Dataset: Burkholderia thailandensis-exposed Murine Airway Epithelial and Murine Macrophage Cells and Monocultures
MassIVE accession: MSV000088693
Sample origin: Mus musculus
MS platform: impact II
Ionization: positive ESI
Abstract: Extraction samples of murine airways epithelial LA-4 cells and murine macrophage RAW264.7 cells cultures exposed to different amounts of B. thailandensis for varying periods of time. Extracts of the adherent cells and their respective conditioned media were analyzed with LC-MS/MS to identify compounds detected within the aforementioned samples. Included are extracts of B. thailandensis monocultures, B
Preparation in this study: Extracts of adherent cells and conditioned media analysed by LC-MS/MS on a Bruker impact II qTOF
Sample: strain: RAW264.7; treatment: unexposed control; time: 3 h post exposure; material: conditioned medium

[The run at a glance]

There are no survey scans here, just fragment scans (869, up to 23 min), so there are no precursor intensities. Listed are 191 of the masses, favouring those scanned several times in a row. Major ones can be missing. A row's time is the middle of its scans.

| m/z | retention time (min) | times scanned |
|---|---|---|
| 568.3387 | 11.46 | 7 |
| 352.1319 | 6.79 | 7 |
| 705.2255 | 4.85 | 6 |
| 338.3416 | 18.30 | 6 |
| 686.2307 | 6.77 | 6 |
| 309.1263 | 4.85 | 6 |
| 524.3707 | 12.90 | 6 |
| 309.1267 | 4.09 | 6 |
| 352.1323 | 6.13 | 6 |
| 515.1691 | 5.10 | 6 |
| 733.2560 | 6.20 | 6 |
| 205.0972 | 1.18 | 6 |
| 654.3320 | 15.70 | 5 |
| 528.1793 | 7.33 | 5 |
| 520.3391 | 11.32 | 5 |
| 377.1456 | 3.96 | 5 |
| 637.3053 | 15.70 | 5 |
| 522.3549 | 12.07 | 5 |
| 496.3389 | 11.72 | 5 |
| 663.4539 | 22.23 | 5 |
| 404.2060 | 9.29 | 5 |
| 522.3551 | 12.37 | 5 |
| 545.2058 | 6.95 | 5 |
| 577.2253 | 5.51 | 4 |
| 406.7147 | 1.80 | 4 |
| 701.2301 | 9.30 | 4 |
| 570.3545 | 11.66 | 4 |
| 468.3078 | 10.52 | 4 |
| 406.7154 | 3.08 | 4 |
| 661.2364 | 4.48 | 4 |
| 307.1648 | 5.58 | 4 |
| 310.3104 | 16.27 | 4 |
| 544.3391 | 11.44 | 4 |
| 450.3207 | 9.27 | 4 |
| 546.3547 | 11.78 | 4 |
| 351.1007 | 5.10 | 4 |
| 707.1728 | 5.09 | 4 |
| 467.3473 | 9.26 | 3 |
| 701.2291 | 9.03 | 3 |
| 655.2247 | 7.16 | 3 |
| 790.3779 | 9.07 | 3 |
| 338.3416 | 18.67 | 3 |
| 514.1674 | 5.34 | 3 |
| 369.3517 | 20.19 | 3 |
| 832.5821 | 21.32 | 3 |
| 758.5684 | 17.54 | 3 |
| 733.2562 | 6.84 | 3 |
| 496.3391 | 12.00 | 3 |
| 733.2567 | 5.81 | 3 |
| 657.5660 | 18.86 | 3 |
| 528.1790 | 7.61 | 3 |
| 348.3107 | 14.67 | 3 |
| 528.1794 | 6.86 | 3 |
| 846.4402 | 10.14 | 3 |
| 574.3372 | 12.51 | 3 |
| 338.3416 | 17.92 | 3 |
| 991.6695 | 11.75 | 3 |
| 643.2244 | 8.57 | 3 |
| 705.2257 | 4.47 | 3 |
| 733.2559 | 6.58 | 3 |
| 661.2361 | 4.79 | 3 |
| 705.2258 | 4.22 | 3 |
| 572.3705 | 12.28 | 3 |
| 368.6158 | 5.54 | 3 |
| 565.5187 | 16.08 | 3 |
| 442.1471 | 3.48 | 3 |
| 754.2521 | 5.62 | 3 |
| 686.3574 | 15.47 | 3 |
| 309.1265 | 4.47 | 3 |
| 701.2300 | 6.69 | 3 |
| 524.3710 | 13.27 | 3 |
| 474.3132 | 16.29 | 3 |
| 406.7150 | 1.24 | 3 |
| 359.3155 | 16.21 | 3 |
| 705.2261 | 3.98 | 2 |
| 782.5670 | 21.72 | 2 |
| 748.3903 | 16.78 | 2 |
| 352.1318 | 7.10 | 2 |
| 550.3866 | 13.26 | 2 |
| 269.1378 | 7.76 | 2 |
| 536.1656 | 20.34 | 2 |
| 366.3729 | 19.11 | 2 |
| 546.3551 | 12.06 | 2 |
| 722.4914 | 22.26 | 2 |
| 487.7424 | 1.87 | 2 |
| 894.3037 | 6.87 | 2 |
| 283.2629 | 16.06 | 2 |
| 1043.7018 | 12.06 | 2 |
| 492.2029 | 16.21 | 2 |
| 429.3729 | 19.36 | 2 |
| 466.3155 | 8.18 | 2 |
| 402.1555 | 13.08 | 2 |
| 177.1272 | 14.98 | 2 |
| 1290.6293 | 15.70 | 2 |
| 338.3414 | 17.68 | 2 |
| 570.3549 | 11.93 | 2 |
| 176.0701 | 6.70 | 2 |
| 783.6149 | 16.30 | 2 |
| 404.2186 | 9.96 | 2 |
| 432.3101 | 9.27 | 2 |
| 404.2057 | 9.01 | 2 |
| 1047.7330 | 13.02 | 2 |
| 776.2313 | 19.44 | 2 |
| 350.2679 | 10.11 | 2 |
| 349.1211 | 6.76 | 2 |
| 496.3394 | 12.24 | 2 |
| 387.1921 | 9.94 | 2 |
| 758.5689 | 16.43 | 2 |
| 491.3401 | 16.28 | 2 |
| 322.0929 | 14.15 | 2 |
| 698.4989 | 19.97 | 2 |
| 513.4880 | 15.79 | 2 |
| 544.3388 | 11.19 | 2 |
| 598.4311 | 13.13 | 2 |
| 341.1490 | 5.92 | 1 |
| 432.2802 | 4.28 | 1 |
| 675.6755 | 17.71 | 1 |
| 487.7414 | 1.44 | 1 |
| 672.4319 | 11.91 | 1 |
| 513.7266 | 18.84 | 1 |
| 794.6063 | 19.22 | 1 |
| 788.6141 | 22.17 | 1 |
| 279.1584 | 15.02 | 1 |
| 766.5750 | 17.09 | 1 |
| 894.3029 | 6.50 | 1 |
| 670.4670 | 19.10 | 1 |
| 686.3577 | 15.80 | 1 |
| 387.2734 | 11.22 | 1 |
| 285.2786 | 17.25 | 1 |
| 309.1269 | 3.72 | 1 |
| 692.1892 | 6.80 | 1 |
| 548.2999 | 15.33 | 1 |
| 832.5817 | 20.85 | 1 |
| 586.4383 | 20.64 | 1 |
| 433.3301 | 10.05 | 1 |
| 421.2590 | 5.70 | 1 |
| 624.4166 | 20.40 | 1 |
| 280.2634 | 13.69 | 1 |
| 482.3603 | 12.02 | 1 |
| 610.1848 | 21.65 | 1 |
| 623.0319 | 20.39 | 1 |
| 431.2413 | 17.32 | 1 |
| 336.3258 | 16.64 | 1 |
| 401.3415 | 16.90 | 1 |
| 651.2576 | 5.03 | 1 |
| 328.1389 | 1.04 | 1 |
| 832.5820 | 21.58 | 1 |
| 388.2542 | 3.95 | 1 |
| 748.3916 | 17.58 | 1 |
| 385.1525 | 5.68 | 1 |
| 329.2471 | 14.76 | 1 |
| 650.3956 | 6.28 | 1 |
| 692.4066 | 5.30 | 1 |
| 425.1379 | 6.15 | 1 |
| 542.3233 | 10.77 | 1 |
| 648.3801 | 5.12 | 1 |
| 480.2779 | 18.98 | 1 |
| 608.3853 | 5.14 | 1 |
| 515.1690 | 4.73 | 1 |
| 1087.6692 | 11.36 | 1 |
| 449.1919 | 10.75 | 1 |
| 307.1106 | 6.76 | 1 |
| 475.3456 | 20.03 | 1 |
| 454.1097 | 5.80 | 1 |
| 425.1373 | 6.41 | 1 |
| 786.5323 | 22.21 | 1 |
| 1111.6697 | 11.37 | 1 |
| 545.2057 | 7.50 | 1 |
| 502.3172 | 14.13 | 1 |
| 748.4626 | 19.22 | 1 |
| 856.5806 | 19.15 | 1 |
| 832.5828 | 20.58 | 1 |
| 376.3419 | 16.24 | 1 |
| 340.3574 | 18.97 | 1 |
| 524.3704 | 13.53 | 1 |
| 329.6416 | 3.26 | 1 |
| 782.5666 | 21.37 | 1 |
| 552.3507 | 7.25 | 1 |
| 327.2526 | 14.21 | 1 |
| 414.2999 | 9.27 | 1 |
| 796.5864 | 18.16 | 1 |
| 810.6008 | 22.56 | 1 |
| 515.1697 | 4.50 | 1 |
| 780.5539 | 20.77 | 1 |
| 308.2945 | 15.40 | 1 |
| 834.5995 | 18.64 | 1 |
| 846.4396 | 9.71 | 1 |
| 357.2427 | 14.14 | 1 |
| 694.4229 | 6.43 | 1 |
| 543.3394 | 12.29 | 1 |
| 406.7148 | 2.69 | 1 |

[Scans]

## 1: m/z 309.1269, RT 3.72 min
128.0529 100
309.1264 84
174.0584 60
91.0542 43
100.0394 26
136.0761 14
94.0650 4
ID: [M+H]+ of C15H20N2O3S, probably benzylpenilloic acid, CC1(C)SC(CNC(=O)Cc2ccccc2)NC1C(=O)O. (p = 0.77). Likely class: Carboxylic acids and derivatives.
Peak formulas, by exact mass:
- 309.1264 precursor
- 174.0584 C7H12NO2S+ from *CC1NC(C(=O)O)C(C)(C)S1
- 136.0761 C8H10NO+ from *NC(=O)Cc1ccccc1
- 128.0529 C6H10NS+
- 100.0394 C4H6NO2+
- 91.0542 C7H7+ benzyl/tropylium
Possible structures for C15H20N2O3S [M+H]+ (probability):
- benzylpenilloic acid, CC1(C)SC(CNC(=O)Cc2ccccc2)NC1C(=O)O, p=0.77
- none of these, p=0.23

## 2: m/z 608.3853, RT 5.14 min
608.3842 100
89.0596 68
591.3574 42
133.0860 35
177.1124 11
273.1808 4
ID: [M+NH4]+ of C26H54O14, probably HO-PEG13-OH, OCCOCCOCCOCCOCCOCCOCCOCCOCCOCCOCCOCCOCCO. (p = 0.75). Likely class: Organooxygen compounds.
Peak formulas, by exact mass:
- 608.3842 precursor
- 591.3574 C26H55O14+ loss of NH3
- 177.1124 C8H17O4+ from *CCOCCOCCOCCO
- 133.0860 C6H13O3+ from *CCOCCOCCO
- 89.0596 C4H9O2+ from *CCOCCO
Possible structures for C26H54O14 [M+NH4]+ (probability):
- HO-PEG13-OH, OCCOCCOCCOCCOCCOCCOCCOCCOCCOCCOCCOCCOCCO, p=0.75
- none of these, p=0.25

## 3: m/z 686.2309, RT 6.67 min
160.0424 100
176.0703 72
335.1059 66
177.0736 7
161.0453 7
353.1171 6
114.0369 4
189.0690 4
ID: [2M+NH4]+ of C16H18N2O4S; probably Penicillin G, CC1(C)SC2C(NC(=O)Cc3ccccc3)C(=O)N2C1C(=O)O or a near isomer. Another ion of the same compound would help confirm this. (p = 0.74).
Peak formulas, by exact mass:
- 176.0703 C10H10NO2+
- 160.0424 C6H10NO2S+

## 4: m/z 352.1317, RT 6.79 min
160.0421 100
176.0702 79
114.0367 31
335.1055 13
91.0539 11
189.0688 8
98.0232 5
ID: Comes out with scan 3, and together they fit one molecule, C16H18N2O4S, as [2M+NH4]+ there and [M+NH4]+ here. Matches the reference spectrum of Penicillin G. Formula C16H18N2O4S, ion [M+NH4]+, structure CC1(C)SC2C(NC(=O)Cc3ccccc3)C(=O)N2C1C(=O)O. Compound class: Organic acids and derivatives > Carboxylic acids and derivatives.
Peak formulas, by exact mass:
- 176.0702 C10H10NO2+
- 160.0421 C6H10NO2S+
- 114.0367 C5H8NS+
- 98.0232 C4H4NO2+
- 91.0539 C7H7+ benzyl/tropylium

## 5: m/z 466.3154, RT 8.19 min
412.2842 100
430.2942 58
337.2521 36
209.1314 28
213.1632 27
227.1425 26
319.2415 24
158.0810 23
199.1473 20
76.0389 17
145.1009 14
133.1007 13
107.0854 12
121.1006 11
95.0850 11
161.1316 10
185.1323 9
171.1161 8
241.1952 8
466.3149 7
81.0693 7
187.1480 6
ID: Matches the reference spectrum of glycocholic acid. Formula C26H43NO6, ion [M+H]+, structure CC(CCC(=O)NCC(=O)O)C1CCC2C3C(O)CC4CC(O)CCC4(C)C3CC(O)C12C. Compound class: Lipids and lipid-like molecules / Steroids and steroid derivatives.
Peak formulas, by exact mass:
- 466.3149 precursor
- 430.2942 C26H40NO4+ loss of 2 H2O
- 412.2842 C26H38NO3+ loss of 3 H2O
- 337.2521 C24H33O+
- 319.2415 C24H31+
- 241.1952 C18H25+
- 227.1425 C16H19O+
- 213.1632 C16H21+
- 209.1314 C16H17+
- 199.1473 C15H19+
- 187.1480 C14H19+
- 185.1323 C14H17+
- 171.1161 C13H15+
- 161.1316 C12H17+
- 158.0810 C7H12NO3+ from *C(C)CCC(=O)NCC(=O)O
- 145.1009 C11H13+
- 133.1007 C10H13+
- 121.1006 C9H13+
- 107.0854 C8H11+
- 95.0850 C7H11+
- 81.0693 C6H9+
- 76.0389 C2H6NO2+

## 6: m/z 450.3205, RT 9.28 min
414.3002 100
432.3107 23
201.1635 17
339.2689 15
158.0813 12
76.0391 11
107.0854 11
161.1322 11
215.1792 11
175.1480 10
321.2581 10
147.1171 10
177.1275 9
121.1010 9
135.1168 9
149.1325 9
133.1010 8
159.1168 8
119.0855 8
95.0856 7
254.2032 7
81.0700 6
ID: Glycoursodeoxycholic acid, C26H43NO5, [M+H]+, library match (level 2). SMILES CC(CCC(=O)NCC(=O)O)C1CCC2C3C(O)CC4CC(O)CCC4(C)C3CCC12C The isomer glycodeoxycholic acid (CC(CCC(=O)NCC(=O)O)C1CCC2C3CCC4CC(O)CCC4(C)C3CC(O)C12C) fits about as well. Compound class: Lipids and lipid-like molecules > Steroids and steroid derivatives.
Peak formulas, by exact mass:
- 432.3107 C26H42NO4+ loss of H2O
- 414.3002 C26H40NO3+ loss of 2 H2O
- 339.2689 C24H35O+
- 321.2581 C24H33+
- 215.1792 C16H23+
- 201.1635 C15H21+
- 177.1275 C12H17O+
- 175.1480 C13H19+
- 161.1322 C12H17+
- 159.1168 C12H15+
- 158.0813 C7H12NO3+
- 149.1325 C11H17+
- 147.1171 C11H15+
- 135.1168 C10H15+
- 133.1010 C10H13+
- 121.1010 C9H13+
- 119.0855 C9H11+
- 107.0854 C8H11+
- 95.0856 C7H11+
- 81.0700 C6H9+
- 76.0391 C2H6NO2+

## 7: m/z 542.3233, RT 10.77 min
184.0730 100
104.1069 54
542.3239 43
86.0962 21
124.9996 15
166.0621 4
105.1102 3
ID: Lipid: LPC 20:5 (C28H48NO7P, [M+H]+).
Peak formulas, by exact mass:
- 542.3239 precursor
- 184.0730 C5H15NO4P+
- 124.9996 C2H6O4P+
- 104.1069 C5H14NO+
- 86.0962 C5H12N+

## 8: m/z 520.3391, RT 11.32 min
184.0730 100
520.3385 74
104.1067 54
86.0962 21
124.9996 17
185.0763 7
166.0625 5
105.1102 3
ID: [M+H]+ of LPC 18:2, C26H50NO7P (rule-based lipid annotation). The chain is known only by its carbons and double bonds.
Peak formulas, by exact mass:
- 520.3385 precursor
- 184.0730 C5H15NO4P+
- 166.0625 C5H13NO3P+
- 124.9996 C2H6O4P+
- 104.1067 C5H14NO+
- 86.0962 C5H12N+

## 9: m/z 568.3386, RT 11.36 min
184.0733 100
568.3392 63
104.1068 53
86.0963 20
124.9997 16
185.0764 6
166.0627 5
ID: lysophosphatidylcholine; LPC 22:6; C30H50NO7P; [M+H]+.
Peak formulas, by exact mass:
- 568.3392 precursor
- 184.0733 C5H15NO4P+
- 166.0627 C5H13NO3P+
- 124.9997 C2H6O4P+
- 104.1068 C5H14NO+
- 86.0963 C5H12N+

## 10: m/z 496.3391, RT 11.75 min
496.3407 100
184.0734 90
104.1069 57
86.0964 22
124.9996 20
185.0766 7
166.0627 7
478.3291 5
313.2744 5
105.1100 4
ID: lysophosphatidylcholine; LPC 16:0; C24H50NO7P; [M+H]+.
Peak formulas, by exact mass:
- 496.3407 precursor
- 478.3291 C24H49NO6P+ loss of H2O
- 313.2744 C19H37O3+
- 184.0734 C5H15NO4P+
- 166.0627 C5H13NO3P+
- 124.9996 C2H6O4P+
- 104.1069 C5H14NO+
- 86.0964 C5H12N+

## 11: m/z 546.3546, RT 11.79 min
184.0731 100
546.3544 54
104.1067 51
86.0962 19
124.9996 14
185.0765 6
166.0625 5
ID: LPC 20:3, C28H52NO7P, [M+H]+; lysophosphatidylcholine by its class-specific fragments.
Peak formulas, by exact mass:
- 546.3544 precursor
- 184.0731 C5H15NO4P+
- 166.0625 C5H13NO3P+
- 124.9996 C2H6O4P+
- 104.1067 C5H14NO+
- 86.0962 C5H12N+

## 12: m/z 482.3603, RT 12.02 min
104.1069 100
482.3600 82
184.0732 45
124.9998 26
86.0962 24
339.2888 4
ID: Probably LPC O-16:0, C24H52NO6P, as [M+H]+. (p = 0.84).
Peak formulas, by exact mass:
- 482.3600 precursor
- 339.2888 C21H39O3+
- 184.0732 C5H15NO4P+
- 124.9998 C2H6O4P+
- 104.1069 C5H14NO+
- 86.0962 C5H12N+

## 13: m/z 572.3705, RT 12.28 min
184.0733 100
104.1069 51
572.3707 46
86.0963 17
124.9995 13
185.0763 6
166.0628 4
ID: Lipid: LPC 22:4 (C30H54NO7P, [M+H]+).
Peak formulas, by exact mass:
- 572.3707 precursor
- 184.0733 C5H15NO4P+
- 124.9995 C2H6O4P+
- 104.1069 C5H14NO+
- 86.0963 C5H12N+

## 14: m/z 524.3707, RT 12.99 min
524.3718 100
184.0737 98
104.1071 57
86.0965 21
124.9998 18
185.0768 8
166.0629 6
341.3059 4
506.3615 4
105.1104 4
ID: LPC 18:0, C26H54NO7P, [M+H]+; lysophosphatidylcholine by its class-specific fragments.
Peak formulas, by exact mass:
- 524.3718 precursor
- 184.0737 C5H15NO4P+
- 166.0629 C5H13NO3P+
- 124.9998 C2H6O4P+
- 104.1071 C5H14NO+
- 86.0965 C5H12N+

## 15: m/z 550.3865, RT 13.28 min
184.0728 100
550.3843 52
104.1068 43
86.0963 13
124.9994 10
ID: lysophosphatidylcholine; LPC 20:1; C28H56NO7P; [M+H]+. The chain is known only by its carbons and double bonds.
Peak formulas, by exact mass:
- 550.3843 precursor
- 184.0728 C5H15NO4P+
- 124.9994 C2H6O4P+
- 104.1068 C5H14NO+
- 86.0963 C5H12N+

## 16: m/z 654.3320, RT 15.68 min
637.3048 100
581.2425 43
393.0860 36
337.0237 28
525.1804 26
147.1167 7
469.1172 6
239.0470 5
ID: Tentatively CC(C)(C)c1ccc(OP2(=O)OCC3(CO2)COP(=O)(Oc2ccc(C(C)(C)C)cc2C(C)(C)C)OC3)c(C(C)(C)C)c1 (C33H50O8P2, [M+NH4]+). (p = 0.66). Likely class: Organic phosphoric acids and derivatives.
Peak formulas, by exact mass:
- 637.3048 C33H51O8P2+ loss of NH3
- 581.2425 C29H43O8P2+ loss of C4H11N
- 525.1804 C25H35O8P2+
- 469.1172 C21H27O8P2+
- 393.0860 C15H23O8P2+
- 337.0237 C11H15O8P2+
- 239.0470 C11H12O4P+
- 147.1167 C11H15+
Possible structures for C33H50O8P2 [M+NH4]+ (probability):
- CC(C)(C)c1ccc(OP2(=O)OCC3(CO2)COP(=O)(Oc2ccc(C(C)(C)C)cc2C(C)(C)C)OC3)c(C(C)(C)C)c1, p=0.66
- none of these, p=0.34

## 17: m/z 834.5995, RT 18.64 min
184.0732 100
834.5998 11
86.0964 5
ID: Lipid PC 40:6 (C48H84NO8P, [M+H]+); chains and positions are not fixed. (p = 0.95).
Peak formulas, by exact mass:
- 834.5998 precursor
- 184.0732 C5H15NO4P+
- 86.0964 C5H12N+

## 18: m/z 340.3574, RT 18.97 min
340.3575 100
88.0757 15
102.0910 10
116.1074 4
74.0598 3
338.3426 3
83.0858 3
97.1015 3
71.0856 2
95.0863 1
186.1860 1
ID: [M+H]+ of C22H45NO; a weak lead is Docosanamide, CCCCCCCCCCCCCCCCCCCCCC(N)=O or something close to it. (p = 0.68). Likely class: Fatty Acyls.
Peak formulas, by exact mass:
- 340.3575 precursor
- 116.1074 C6H14NO+
- 102.0910 C5H12NO+
- 97.1015 C7H13+
- 95.0863 C7H11+
- 88.0757 C4H10NO+
- 83.0858 C6H11+
- 74.0598 C3H8NO+
- 71.0856 C5H11+

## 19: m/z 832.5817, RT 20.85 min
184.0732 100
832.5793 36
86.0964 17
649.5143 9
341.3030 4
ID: Probably PC 40:7, C48H82NO8P, as [M+H]+. (p = 0.88).
Peak formulas, by exact mass:
- 832.5793 precursor
- 649.5143 C36H74O7P+
- 184.0732 C5H15NO4P+
- 86.0964 C5H12N+

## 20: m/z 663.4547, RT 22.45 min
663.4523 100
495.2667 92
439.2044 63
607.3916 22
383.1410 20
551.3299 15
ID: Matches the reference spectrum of Tris(2,4-di-tert-butylphenyl)phosphate. Formula C42H63O4P, ion [M+H]+, structure CC(C)(C)c1ccc(OP(=O)(Oc2ccc(C(C)(C)C)cc2C(C)(C)C)Oc2ccc(C(C)(C)C)cc2C(C)(C)C)c(C(C)(C)C)c1. Class: Organic acids and derivatives > Organic phosphoric acids and derivatives.
Peak formulas, by exact mass:
- 663.4523 precursor
- 607.3916 C38H56O4P+ loss of C4H8
- 551.3299 C34H48O4P+
- 495.2667 C30H40O4P+
- 439.2044 C26H32O4P+
- 383.1410 C22H24O4P+

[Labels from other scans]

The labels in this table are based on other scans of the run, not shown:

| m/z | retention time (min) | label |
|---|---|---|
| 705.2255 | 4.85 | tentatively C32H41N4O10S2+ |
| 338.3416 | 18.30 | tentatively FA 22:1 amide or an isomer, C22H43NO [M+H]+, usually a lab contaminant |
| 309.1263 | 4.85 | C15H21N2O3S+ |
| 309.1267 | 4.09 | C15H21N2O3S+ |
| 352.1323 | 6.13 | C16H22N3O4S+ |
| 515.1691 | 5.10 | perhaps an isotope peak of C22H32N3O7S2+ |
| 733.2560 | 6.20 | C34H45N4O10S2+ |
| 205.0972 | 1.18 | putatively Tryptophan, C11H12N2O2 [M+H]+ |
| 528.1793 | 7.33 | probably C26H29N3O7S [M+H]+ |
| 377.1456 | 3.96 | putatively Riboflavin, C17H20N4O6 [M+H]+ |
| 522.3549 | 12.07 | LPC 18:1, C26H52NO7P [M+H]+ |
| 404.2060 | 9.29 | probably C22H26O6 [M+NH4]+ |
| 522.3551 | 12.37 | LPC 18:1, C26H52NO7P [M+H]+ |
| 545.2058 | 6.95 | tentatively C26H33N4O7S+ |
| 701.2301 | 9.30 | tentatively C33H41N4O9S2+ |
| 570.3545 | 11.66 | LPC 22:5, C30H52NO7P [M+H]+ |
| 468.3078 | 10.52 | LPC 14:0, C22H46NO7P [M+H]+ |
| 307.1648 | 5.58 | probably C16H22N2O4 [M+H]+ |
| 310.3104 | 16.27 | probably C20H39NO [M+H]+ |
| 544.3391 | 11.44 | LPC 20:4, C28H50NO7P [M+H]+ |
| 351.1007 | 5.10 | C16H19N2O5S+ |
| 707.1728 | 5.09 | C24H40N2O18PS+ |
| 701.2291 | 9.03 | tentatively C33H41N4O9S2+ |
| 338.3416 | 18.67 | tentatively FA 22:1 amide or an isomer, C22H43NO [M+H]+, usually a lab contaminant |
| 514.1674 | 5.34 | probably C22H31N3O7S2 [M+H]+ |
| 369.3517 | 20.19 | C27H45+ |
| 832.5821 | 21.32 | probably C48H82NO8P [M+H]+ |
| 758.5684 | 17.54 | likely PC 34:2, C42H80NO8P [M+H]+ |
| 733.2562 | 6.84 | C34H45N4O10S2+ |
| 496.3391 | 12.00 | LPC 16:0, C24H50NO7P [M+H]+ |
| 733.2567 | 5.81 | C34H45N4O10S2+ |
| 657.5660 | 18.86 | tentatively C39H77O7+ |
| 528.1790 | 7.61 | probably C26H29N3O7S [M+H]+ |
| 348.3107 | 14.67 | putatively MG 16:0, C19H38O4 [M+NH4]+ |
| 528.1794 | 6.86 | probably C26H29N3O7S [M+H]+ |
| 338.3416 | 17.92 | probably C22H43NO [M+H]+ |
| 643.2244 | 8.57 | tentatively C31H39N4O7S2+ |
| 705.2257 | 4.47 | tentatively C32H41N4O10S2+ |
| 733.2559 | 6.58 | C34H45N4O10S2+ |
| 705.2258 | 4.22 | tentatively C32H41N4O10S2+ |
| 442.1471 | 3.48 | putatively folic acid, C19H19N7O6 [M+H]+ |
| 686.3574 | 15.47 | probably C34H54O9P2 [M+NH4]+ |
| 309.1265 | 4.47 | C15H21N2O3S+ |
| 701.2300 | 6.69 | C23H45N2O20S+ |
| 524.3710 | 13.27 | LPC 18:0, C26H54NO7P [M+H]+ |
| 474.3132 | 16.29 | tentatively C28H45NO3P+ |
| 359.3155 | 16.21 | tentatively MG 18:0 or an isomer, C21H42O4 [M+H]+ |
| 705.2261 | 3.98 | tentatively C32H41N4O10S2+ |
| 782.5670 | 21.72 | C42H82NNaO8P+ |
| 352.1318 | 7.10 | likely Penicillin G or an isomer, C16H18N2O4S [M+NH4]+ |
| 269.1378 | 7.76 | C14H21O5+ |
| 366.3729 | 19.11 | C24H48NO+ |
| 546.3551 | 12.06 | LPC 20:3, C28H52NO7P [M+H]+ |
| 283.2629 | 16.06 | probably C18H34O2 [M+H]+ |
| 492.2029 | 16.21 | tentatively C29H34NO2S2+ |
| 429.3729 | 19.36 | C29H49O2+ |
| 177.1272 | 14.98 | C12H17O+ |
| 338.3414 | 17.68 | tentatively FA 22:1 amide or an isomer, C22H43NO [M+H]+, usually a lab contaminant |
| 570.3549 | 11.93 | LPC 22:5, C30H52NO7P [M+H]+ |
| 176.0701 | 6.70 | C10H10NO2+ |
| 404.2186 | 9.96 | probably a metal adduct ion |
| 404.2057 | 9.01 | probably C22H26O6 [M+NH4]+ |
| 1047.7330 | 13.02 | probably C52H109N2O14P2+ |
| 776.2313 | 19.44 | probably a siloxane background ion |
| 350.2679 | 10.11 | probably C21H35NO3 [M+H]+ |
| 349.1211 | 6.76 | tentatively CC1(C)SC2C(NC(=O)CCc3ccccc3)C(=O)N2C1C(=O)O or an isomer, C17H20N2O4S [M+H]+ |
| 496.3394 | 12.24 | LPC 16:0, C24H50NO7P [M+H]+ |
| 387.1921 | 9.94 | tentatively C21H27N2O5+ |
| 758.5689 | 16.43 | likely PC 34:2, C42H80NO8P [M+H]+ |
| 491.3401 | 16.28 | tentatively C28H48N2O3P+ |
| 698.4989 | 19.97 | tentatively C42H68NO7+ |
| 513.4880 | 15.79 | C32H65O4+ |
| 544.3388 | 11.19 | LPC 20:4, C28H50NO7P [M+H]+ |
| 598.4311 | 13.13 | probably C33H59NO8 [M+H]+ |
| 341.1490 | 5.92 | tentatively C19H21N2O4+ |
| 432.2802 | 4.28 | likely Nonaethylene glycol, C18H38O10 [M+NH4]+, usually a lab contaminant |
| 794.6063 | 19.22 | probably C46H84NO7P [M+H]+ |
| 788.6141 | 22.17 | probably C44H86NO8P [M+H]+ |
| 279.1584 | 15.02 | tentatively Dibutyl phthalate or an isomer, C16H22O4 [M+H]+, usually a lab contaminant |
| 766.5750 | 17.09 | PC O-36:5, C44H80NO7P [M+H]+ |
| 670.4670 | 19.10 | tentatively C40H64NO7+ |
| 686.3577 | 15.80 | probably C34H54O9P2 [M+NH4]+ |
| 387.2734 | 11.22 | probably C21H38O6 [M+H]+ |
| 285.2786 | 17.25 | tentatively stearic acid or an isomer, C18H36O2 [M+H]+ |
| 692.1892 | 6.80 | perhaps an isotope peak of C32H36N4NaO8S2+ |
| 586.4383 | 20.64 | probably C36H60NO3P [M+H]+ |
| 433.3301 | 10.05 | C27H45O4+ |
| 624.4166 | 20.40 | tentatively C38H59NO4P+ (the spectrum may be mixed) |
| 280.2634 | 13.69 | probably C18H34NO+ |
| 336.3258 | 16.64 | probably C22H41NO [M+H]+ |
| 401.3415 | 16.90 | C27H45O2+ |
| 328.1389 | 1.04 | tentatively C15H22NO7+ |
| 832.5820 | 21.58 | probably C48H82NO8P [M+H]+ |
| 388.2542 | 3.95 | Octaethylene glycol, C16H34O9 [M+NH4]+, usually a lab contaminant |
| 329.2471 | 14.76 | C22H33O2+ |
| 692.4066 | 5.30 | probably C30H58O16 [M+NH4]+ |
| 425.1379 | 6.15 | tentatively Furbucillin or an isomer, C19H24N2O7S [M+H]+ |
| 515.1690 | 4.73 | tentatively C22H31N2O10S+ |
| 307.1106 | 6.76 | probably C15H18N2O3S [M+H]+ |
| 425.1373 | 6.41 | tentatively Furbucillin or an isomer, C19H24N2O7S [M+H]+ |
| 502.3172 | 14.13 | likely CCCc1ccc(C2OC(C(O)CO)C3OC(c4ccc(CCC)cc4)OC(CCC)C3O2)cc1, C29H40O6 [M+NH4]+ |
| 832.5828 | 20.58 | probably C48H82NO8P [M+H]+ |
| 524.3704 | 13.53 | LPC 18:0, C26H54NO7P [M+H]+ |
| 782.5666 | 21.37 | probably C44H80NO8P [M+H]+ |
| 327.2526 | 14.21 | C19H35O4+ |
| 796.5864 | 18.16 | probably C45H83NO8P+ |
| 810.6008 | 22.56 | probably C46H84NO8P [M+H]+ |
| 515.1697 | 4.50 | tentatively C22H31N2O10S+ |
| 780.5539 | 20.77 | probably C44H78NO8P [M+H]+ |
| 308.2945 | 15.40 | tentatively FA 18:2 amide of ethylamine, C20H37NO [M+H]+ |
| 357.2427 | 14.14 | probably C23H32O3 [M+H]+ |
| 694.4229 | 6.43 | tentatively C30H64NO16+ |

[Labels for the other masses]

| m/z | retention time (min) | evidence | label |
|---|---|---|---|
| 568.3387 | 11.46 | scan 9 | LPC 22:6, C30H50NO7P [M+H]+ |
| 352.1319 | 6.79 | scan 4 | putatively Penicillin G, C16H18N2O4S [M+NH4]+ |
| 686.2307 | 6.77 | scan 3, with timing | probably [2M+NH4]+ of the molecule that gives 352.1319 (putatively Penicillin G) |
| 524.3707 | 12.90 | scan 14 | LPC 18:0, C26H54NO7P [M+H]+ |
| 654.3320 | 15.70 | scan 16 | tentatively CC(C)(C)c1ccc(OP2(=O)OCC3(CO2)COP(=O)(Oc2ccc(C(C)(C)C)cc2C(C)(C)C)OC3)c(C(C)(C)C)c1, C33H50O8P2 [M+NH4]+, usually a lab contaminant |
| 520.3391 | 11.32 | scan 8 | LPC 18:2, C26H50NO7P [M+H]+ |
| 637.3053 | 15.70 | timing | probably [M+H]+ of the molecule that gives 654.3320 (C33H50O8P2), usually a lab contaminant |
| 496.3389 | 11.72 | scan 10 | LPC 16:0, C24H50NO7P [M+H]+ |
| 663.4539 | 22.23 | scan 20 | putatively Tris(2,4-di-tert-butylphenyl)phosphate, C42H63O4P [M+H]+, usually a lab contaminant |
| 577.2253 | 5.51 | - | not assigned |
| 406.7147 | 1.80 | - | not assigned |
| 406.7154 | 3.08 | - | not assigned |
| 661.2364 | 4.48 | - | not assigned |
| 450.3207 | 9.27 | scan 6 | putatively Glycoursodeoxycholic acid or an isomer, C26H43NO5 [M+H]+ |
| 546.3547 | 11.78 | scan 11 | LPC 20:3, C28H52NO7P [M+H]+ |
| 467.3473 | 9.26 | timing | probably [M+NH4]+ of the molecule that gives 450.3207 (putatively Glycoursodeoxycholic acid or an isomer) |
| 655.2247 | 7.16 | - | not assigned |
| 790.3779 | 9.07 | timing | probably [2M+NH4]+ of the molecule that gives 404.2057 (C22H26O6) |
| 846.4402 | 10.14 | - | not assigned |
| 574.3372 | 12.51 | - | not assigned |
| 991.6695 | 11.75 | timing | probably [2M+H]+ of the molecule that gives 496.3389 (LPC 16:0) |
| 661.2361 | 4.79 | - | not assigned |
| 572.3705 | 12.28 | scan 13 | LPC 22:4, C30H54NO7P [M+H]+ |
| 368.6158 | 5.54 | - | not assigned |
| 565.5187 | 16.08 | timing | probably [2M+H]+ of the molecule that gives 283.2629 (C18H34O2) |
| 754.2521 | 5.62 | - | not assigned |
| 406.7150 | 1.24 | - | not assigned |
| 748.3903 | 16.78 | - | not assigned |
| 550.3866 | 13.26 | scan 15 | LPC 20:1, C28H56NO7P [M+H]+ |
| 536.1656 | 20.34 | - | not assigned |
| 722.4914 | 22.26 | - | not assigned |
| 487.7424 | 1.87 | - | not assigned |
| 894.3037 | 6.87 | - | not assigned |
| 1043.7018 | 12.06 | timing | probably [2M+H]+ of the molecule that gives 522.3549 (LPC 18:1) |
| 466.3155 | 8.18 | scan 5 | putatively glycocholic acid, C26H43NO6 [M+H]+ |
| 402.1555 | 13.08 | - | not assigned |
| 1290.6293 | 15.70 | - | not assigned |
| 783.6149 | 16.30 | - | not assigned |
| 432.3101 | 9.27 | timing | probably [M+H-H2O]+ of the molecule that gives 450.3207 (putatively Glycoursodeoxycholic acid or an isomer) |
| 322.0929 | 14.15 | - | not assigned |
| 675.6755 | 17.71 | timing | probably [2M+H]+ of the molecule that gives 338.3414 (tentatively FA 22:1 amide or an isomer), usually a lab contaminant |
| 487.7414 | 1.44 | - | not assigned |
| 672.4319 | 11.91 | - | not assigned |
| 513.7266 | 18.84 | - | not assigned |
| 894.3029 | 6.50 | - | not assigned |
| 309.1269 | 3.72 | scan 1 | likely benzylpenilloic acid, C15H20N2O3S [M+H]+ |
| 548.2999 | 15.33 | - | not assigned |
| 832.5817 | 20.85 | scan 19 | likely PC 40:7, C48H82NO8P [M+H]+ |
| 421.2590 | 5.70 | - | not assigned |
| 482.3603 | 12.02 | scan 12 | likely LPC O-16:0, C24H52NO6P [M+H]+ |
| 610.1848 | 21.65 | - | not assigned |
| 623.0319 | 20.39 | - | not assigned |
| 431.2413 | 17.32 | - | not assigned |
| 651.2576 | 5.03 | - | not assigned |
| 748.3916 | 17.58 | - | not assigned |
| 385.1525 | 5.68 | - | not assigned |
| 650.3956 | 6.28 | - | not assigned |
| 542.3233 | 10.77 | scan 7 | LPC 20:5, C28H48NO7P [M+H]+ |
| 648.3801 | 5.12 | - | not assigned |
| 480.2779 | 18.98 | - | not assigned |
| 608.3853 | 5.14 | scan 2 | likely HO-PEG13-OH, C26H54O14 [M+NH4]+, usually a lab contaminant |
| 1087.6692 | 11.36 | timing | probably [2M+H]+ of the molecule that gives 544.3391 (LPC 20:4) |
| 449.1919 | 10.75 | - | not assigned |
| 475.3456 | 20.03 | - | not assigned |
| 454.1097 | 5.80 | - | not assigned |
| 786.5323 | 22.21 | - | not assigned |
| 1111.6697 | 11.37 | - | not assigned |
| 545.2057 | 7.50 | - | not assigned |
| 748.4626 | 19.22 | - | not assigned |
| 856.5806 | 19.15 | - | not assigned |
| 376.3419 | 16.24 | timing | probably [M+NH4]+ of the molecule that gives 359.3155 (tentatively MG 18:0 or an isomer) |
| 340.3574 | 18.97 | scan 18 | tentatively Docosanamide or an isomer, C22H45NO [M+H]+, usually a lab contaminant |
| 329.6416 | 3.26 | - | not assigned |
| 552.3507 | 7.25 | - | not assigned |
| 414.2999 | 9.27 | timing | probably [M+H-2H2O]+ of the molecule that gives 450.3207 (putatively Glycoursodeoxycholic acid or an isomer) |
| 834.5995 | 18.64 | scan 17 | PC 40:6, C48H84NO8P [M+H]+ |
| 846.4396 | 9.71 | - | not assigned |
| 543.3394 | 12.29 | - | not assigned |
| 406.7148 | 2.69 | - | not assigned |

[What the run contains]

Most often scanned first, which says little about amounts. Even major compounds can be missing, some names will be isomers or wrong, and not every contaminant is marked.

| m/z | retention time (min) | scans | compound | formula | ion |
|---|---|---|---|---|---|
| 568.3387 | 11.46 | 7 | LPC 22:6 | C30H50NO7P | [M+H]+ |
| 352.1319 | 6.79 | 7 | putatively Penicillin G | C16H18N2O4S | [M+NH4]+ |
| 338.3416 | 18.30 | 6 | tentatively FA 22:1 amide or an isomer, usually a lab contaminant | C22H43NO | [M+H]+ |
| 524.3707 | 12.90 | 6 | LPC 18:0 | C26H54NO7P | [M+H]+ |
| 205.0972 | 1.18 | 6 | putatively Tryptophan | C11H12N2O2 | [M+H]+ |
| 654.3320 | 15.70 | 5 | tentatively CC(C)(C)c1ccc(OP2(=O)OCC3(CO2)COP(=O)(Oc2ccc(C(C)(C)C)cc2C(C)(C)C)OC3)c(C(C)(C)C)c1, usually a lab contaminant | C33H50O8P2 | [M+NH4]+ |
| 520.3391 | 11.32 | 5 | LPC 18:2 | C26H50NO7P | [M+H]+ |
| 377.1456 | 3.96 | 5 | putatively Riboflavin | C17H20N4O6 | [M+H]+ |
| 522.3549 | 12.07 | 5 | LPC 18:1 | C26H52NO7P | [M+H]+ |
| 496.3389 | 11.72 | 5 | LPC 16:0 | C24H50NO7P | [M+H]+ |
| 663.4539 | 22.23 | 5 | putatively Tris(2,4-di-tert-butylphenyl)phosphate, usually a lab contaminant | C42H63O4P | [M+H]+ |
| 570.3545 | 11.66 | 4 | LPC 22:5 | C30H52NO7P | [M+H]+ |
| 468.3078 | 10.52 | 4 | LPC 14:0 | C22H46NO7P | [M+H]+ |
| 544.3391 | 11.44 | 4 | LPC 20:4 | C28H50NO7P | [M+H]+ |
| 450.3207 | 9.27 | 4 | putatively Glycoursodeoxycholic acid or an isomer | C26H43NO5 | [M+H]+ |
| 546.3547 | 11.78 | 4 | LPC 20:3 | C28H52NO7P | [M+H]+ |
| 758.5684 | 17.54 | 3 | likely PC 34:2 | C42H80NO8P | [M+H]+ |
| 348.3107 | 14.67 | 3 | putatively MG 16:0 | C19H38O4 | [M+NH4]+ |
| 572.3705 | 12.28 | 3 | LPC 22:4 | C30H54NO7P | [M+H]+ |
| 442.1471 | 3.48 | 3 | putatively folic acid | C19H19N7O6 | [M+H]+ |
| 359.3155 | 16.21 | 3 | tentatively MG 18:0 or an isomer | C21H42O4 | [M+H]+ |
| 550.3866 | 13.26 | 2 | LPC 20:1 | C28H56NO7P | [M+H]+ |
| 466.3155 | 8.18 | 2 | putatively glycocholic acid | C26H43NO6 | [M+H]+ |
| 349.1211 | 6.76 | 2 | tentatively CC1(C)SC2C(NC(=O)CCc3ccccc3)C(=O)N2C1C(=O)O or an isomer | C17H20N2O4S | [M+H]+ |
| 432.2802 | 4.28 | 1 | likely Nonaethylene glycol, usually a lab contaminant | C18H38O10 | [M+NH4]+ |
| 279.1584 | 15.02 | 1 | tentatively Dibutyl phthalate or an isomer, usually a lab contaminant | C16H22O4 | [M+H]+ |
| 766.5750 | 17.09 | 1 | PC O-36:5 | C44H80NO7P | [M+H]+ |
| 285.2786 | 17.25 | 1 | tentatively stearic acid or an isomer | C18H36O2 | [M+H]+ |
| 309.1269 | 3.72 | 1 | likely benzylpenilloic acid | C15H20N2O3S | [M+H]+ |
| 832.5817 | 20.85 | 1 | likely PC 40:7 | C48H82NO8P | [M+H]+ |
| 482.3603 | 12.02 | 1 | likely LPC O-16:0 | C24H52NO6P | [M+H]+ |
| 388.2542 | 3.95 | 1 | Octaethylene glycol, usually a lab contaminant | C16H34O9 | [M+NH4]+ |
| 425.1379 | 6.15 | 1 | tentatively Furbucillin or an isomer | C19H24N2O7S | [M+H]+ |
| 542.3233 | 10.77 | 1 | LPC 20:5 | C28H48NO7P | [M+H]+ |
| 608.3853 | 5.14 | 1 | likely HO-PEG13-OH, usually a lab contaminant | C26H54O14 | [M+NH4]+ |
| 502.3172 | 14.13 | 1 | likely CCCc1ccc(C2OC(C(O)CO)C3OC(c4ccc(CCC)cc4)OC(CCC)C3O2)cc1 | C29H40O6 | [M+NH4]+ |
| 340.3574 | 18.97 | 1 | tentatively Docosanamide or an isomer, usually a lab contaminant | C22H45NO | [M+H]+ |
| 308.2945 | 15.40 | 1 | tentatively FA 18:2 amide of ethylamine | C20H37NO | [M+H]+ |
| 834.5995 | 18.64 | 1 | PC 40:6 | C48H84NO8P | [M+H]+ |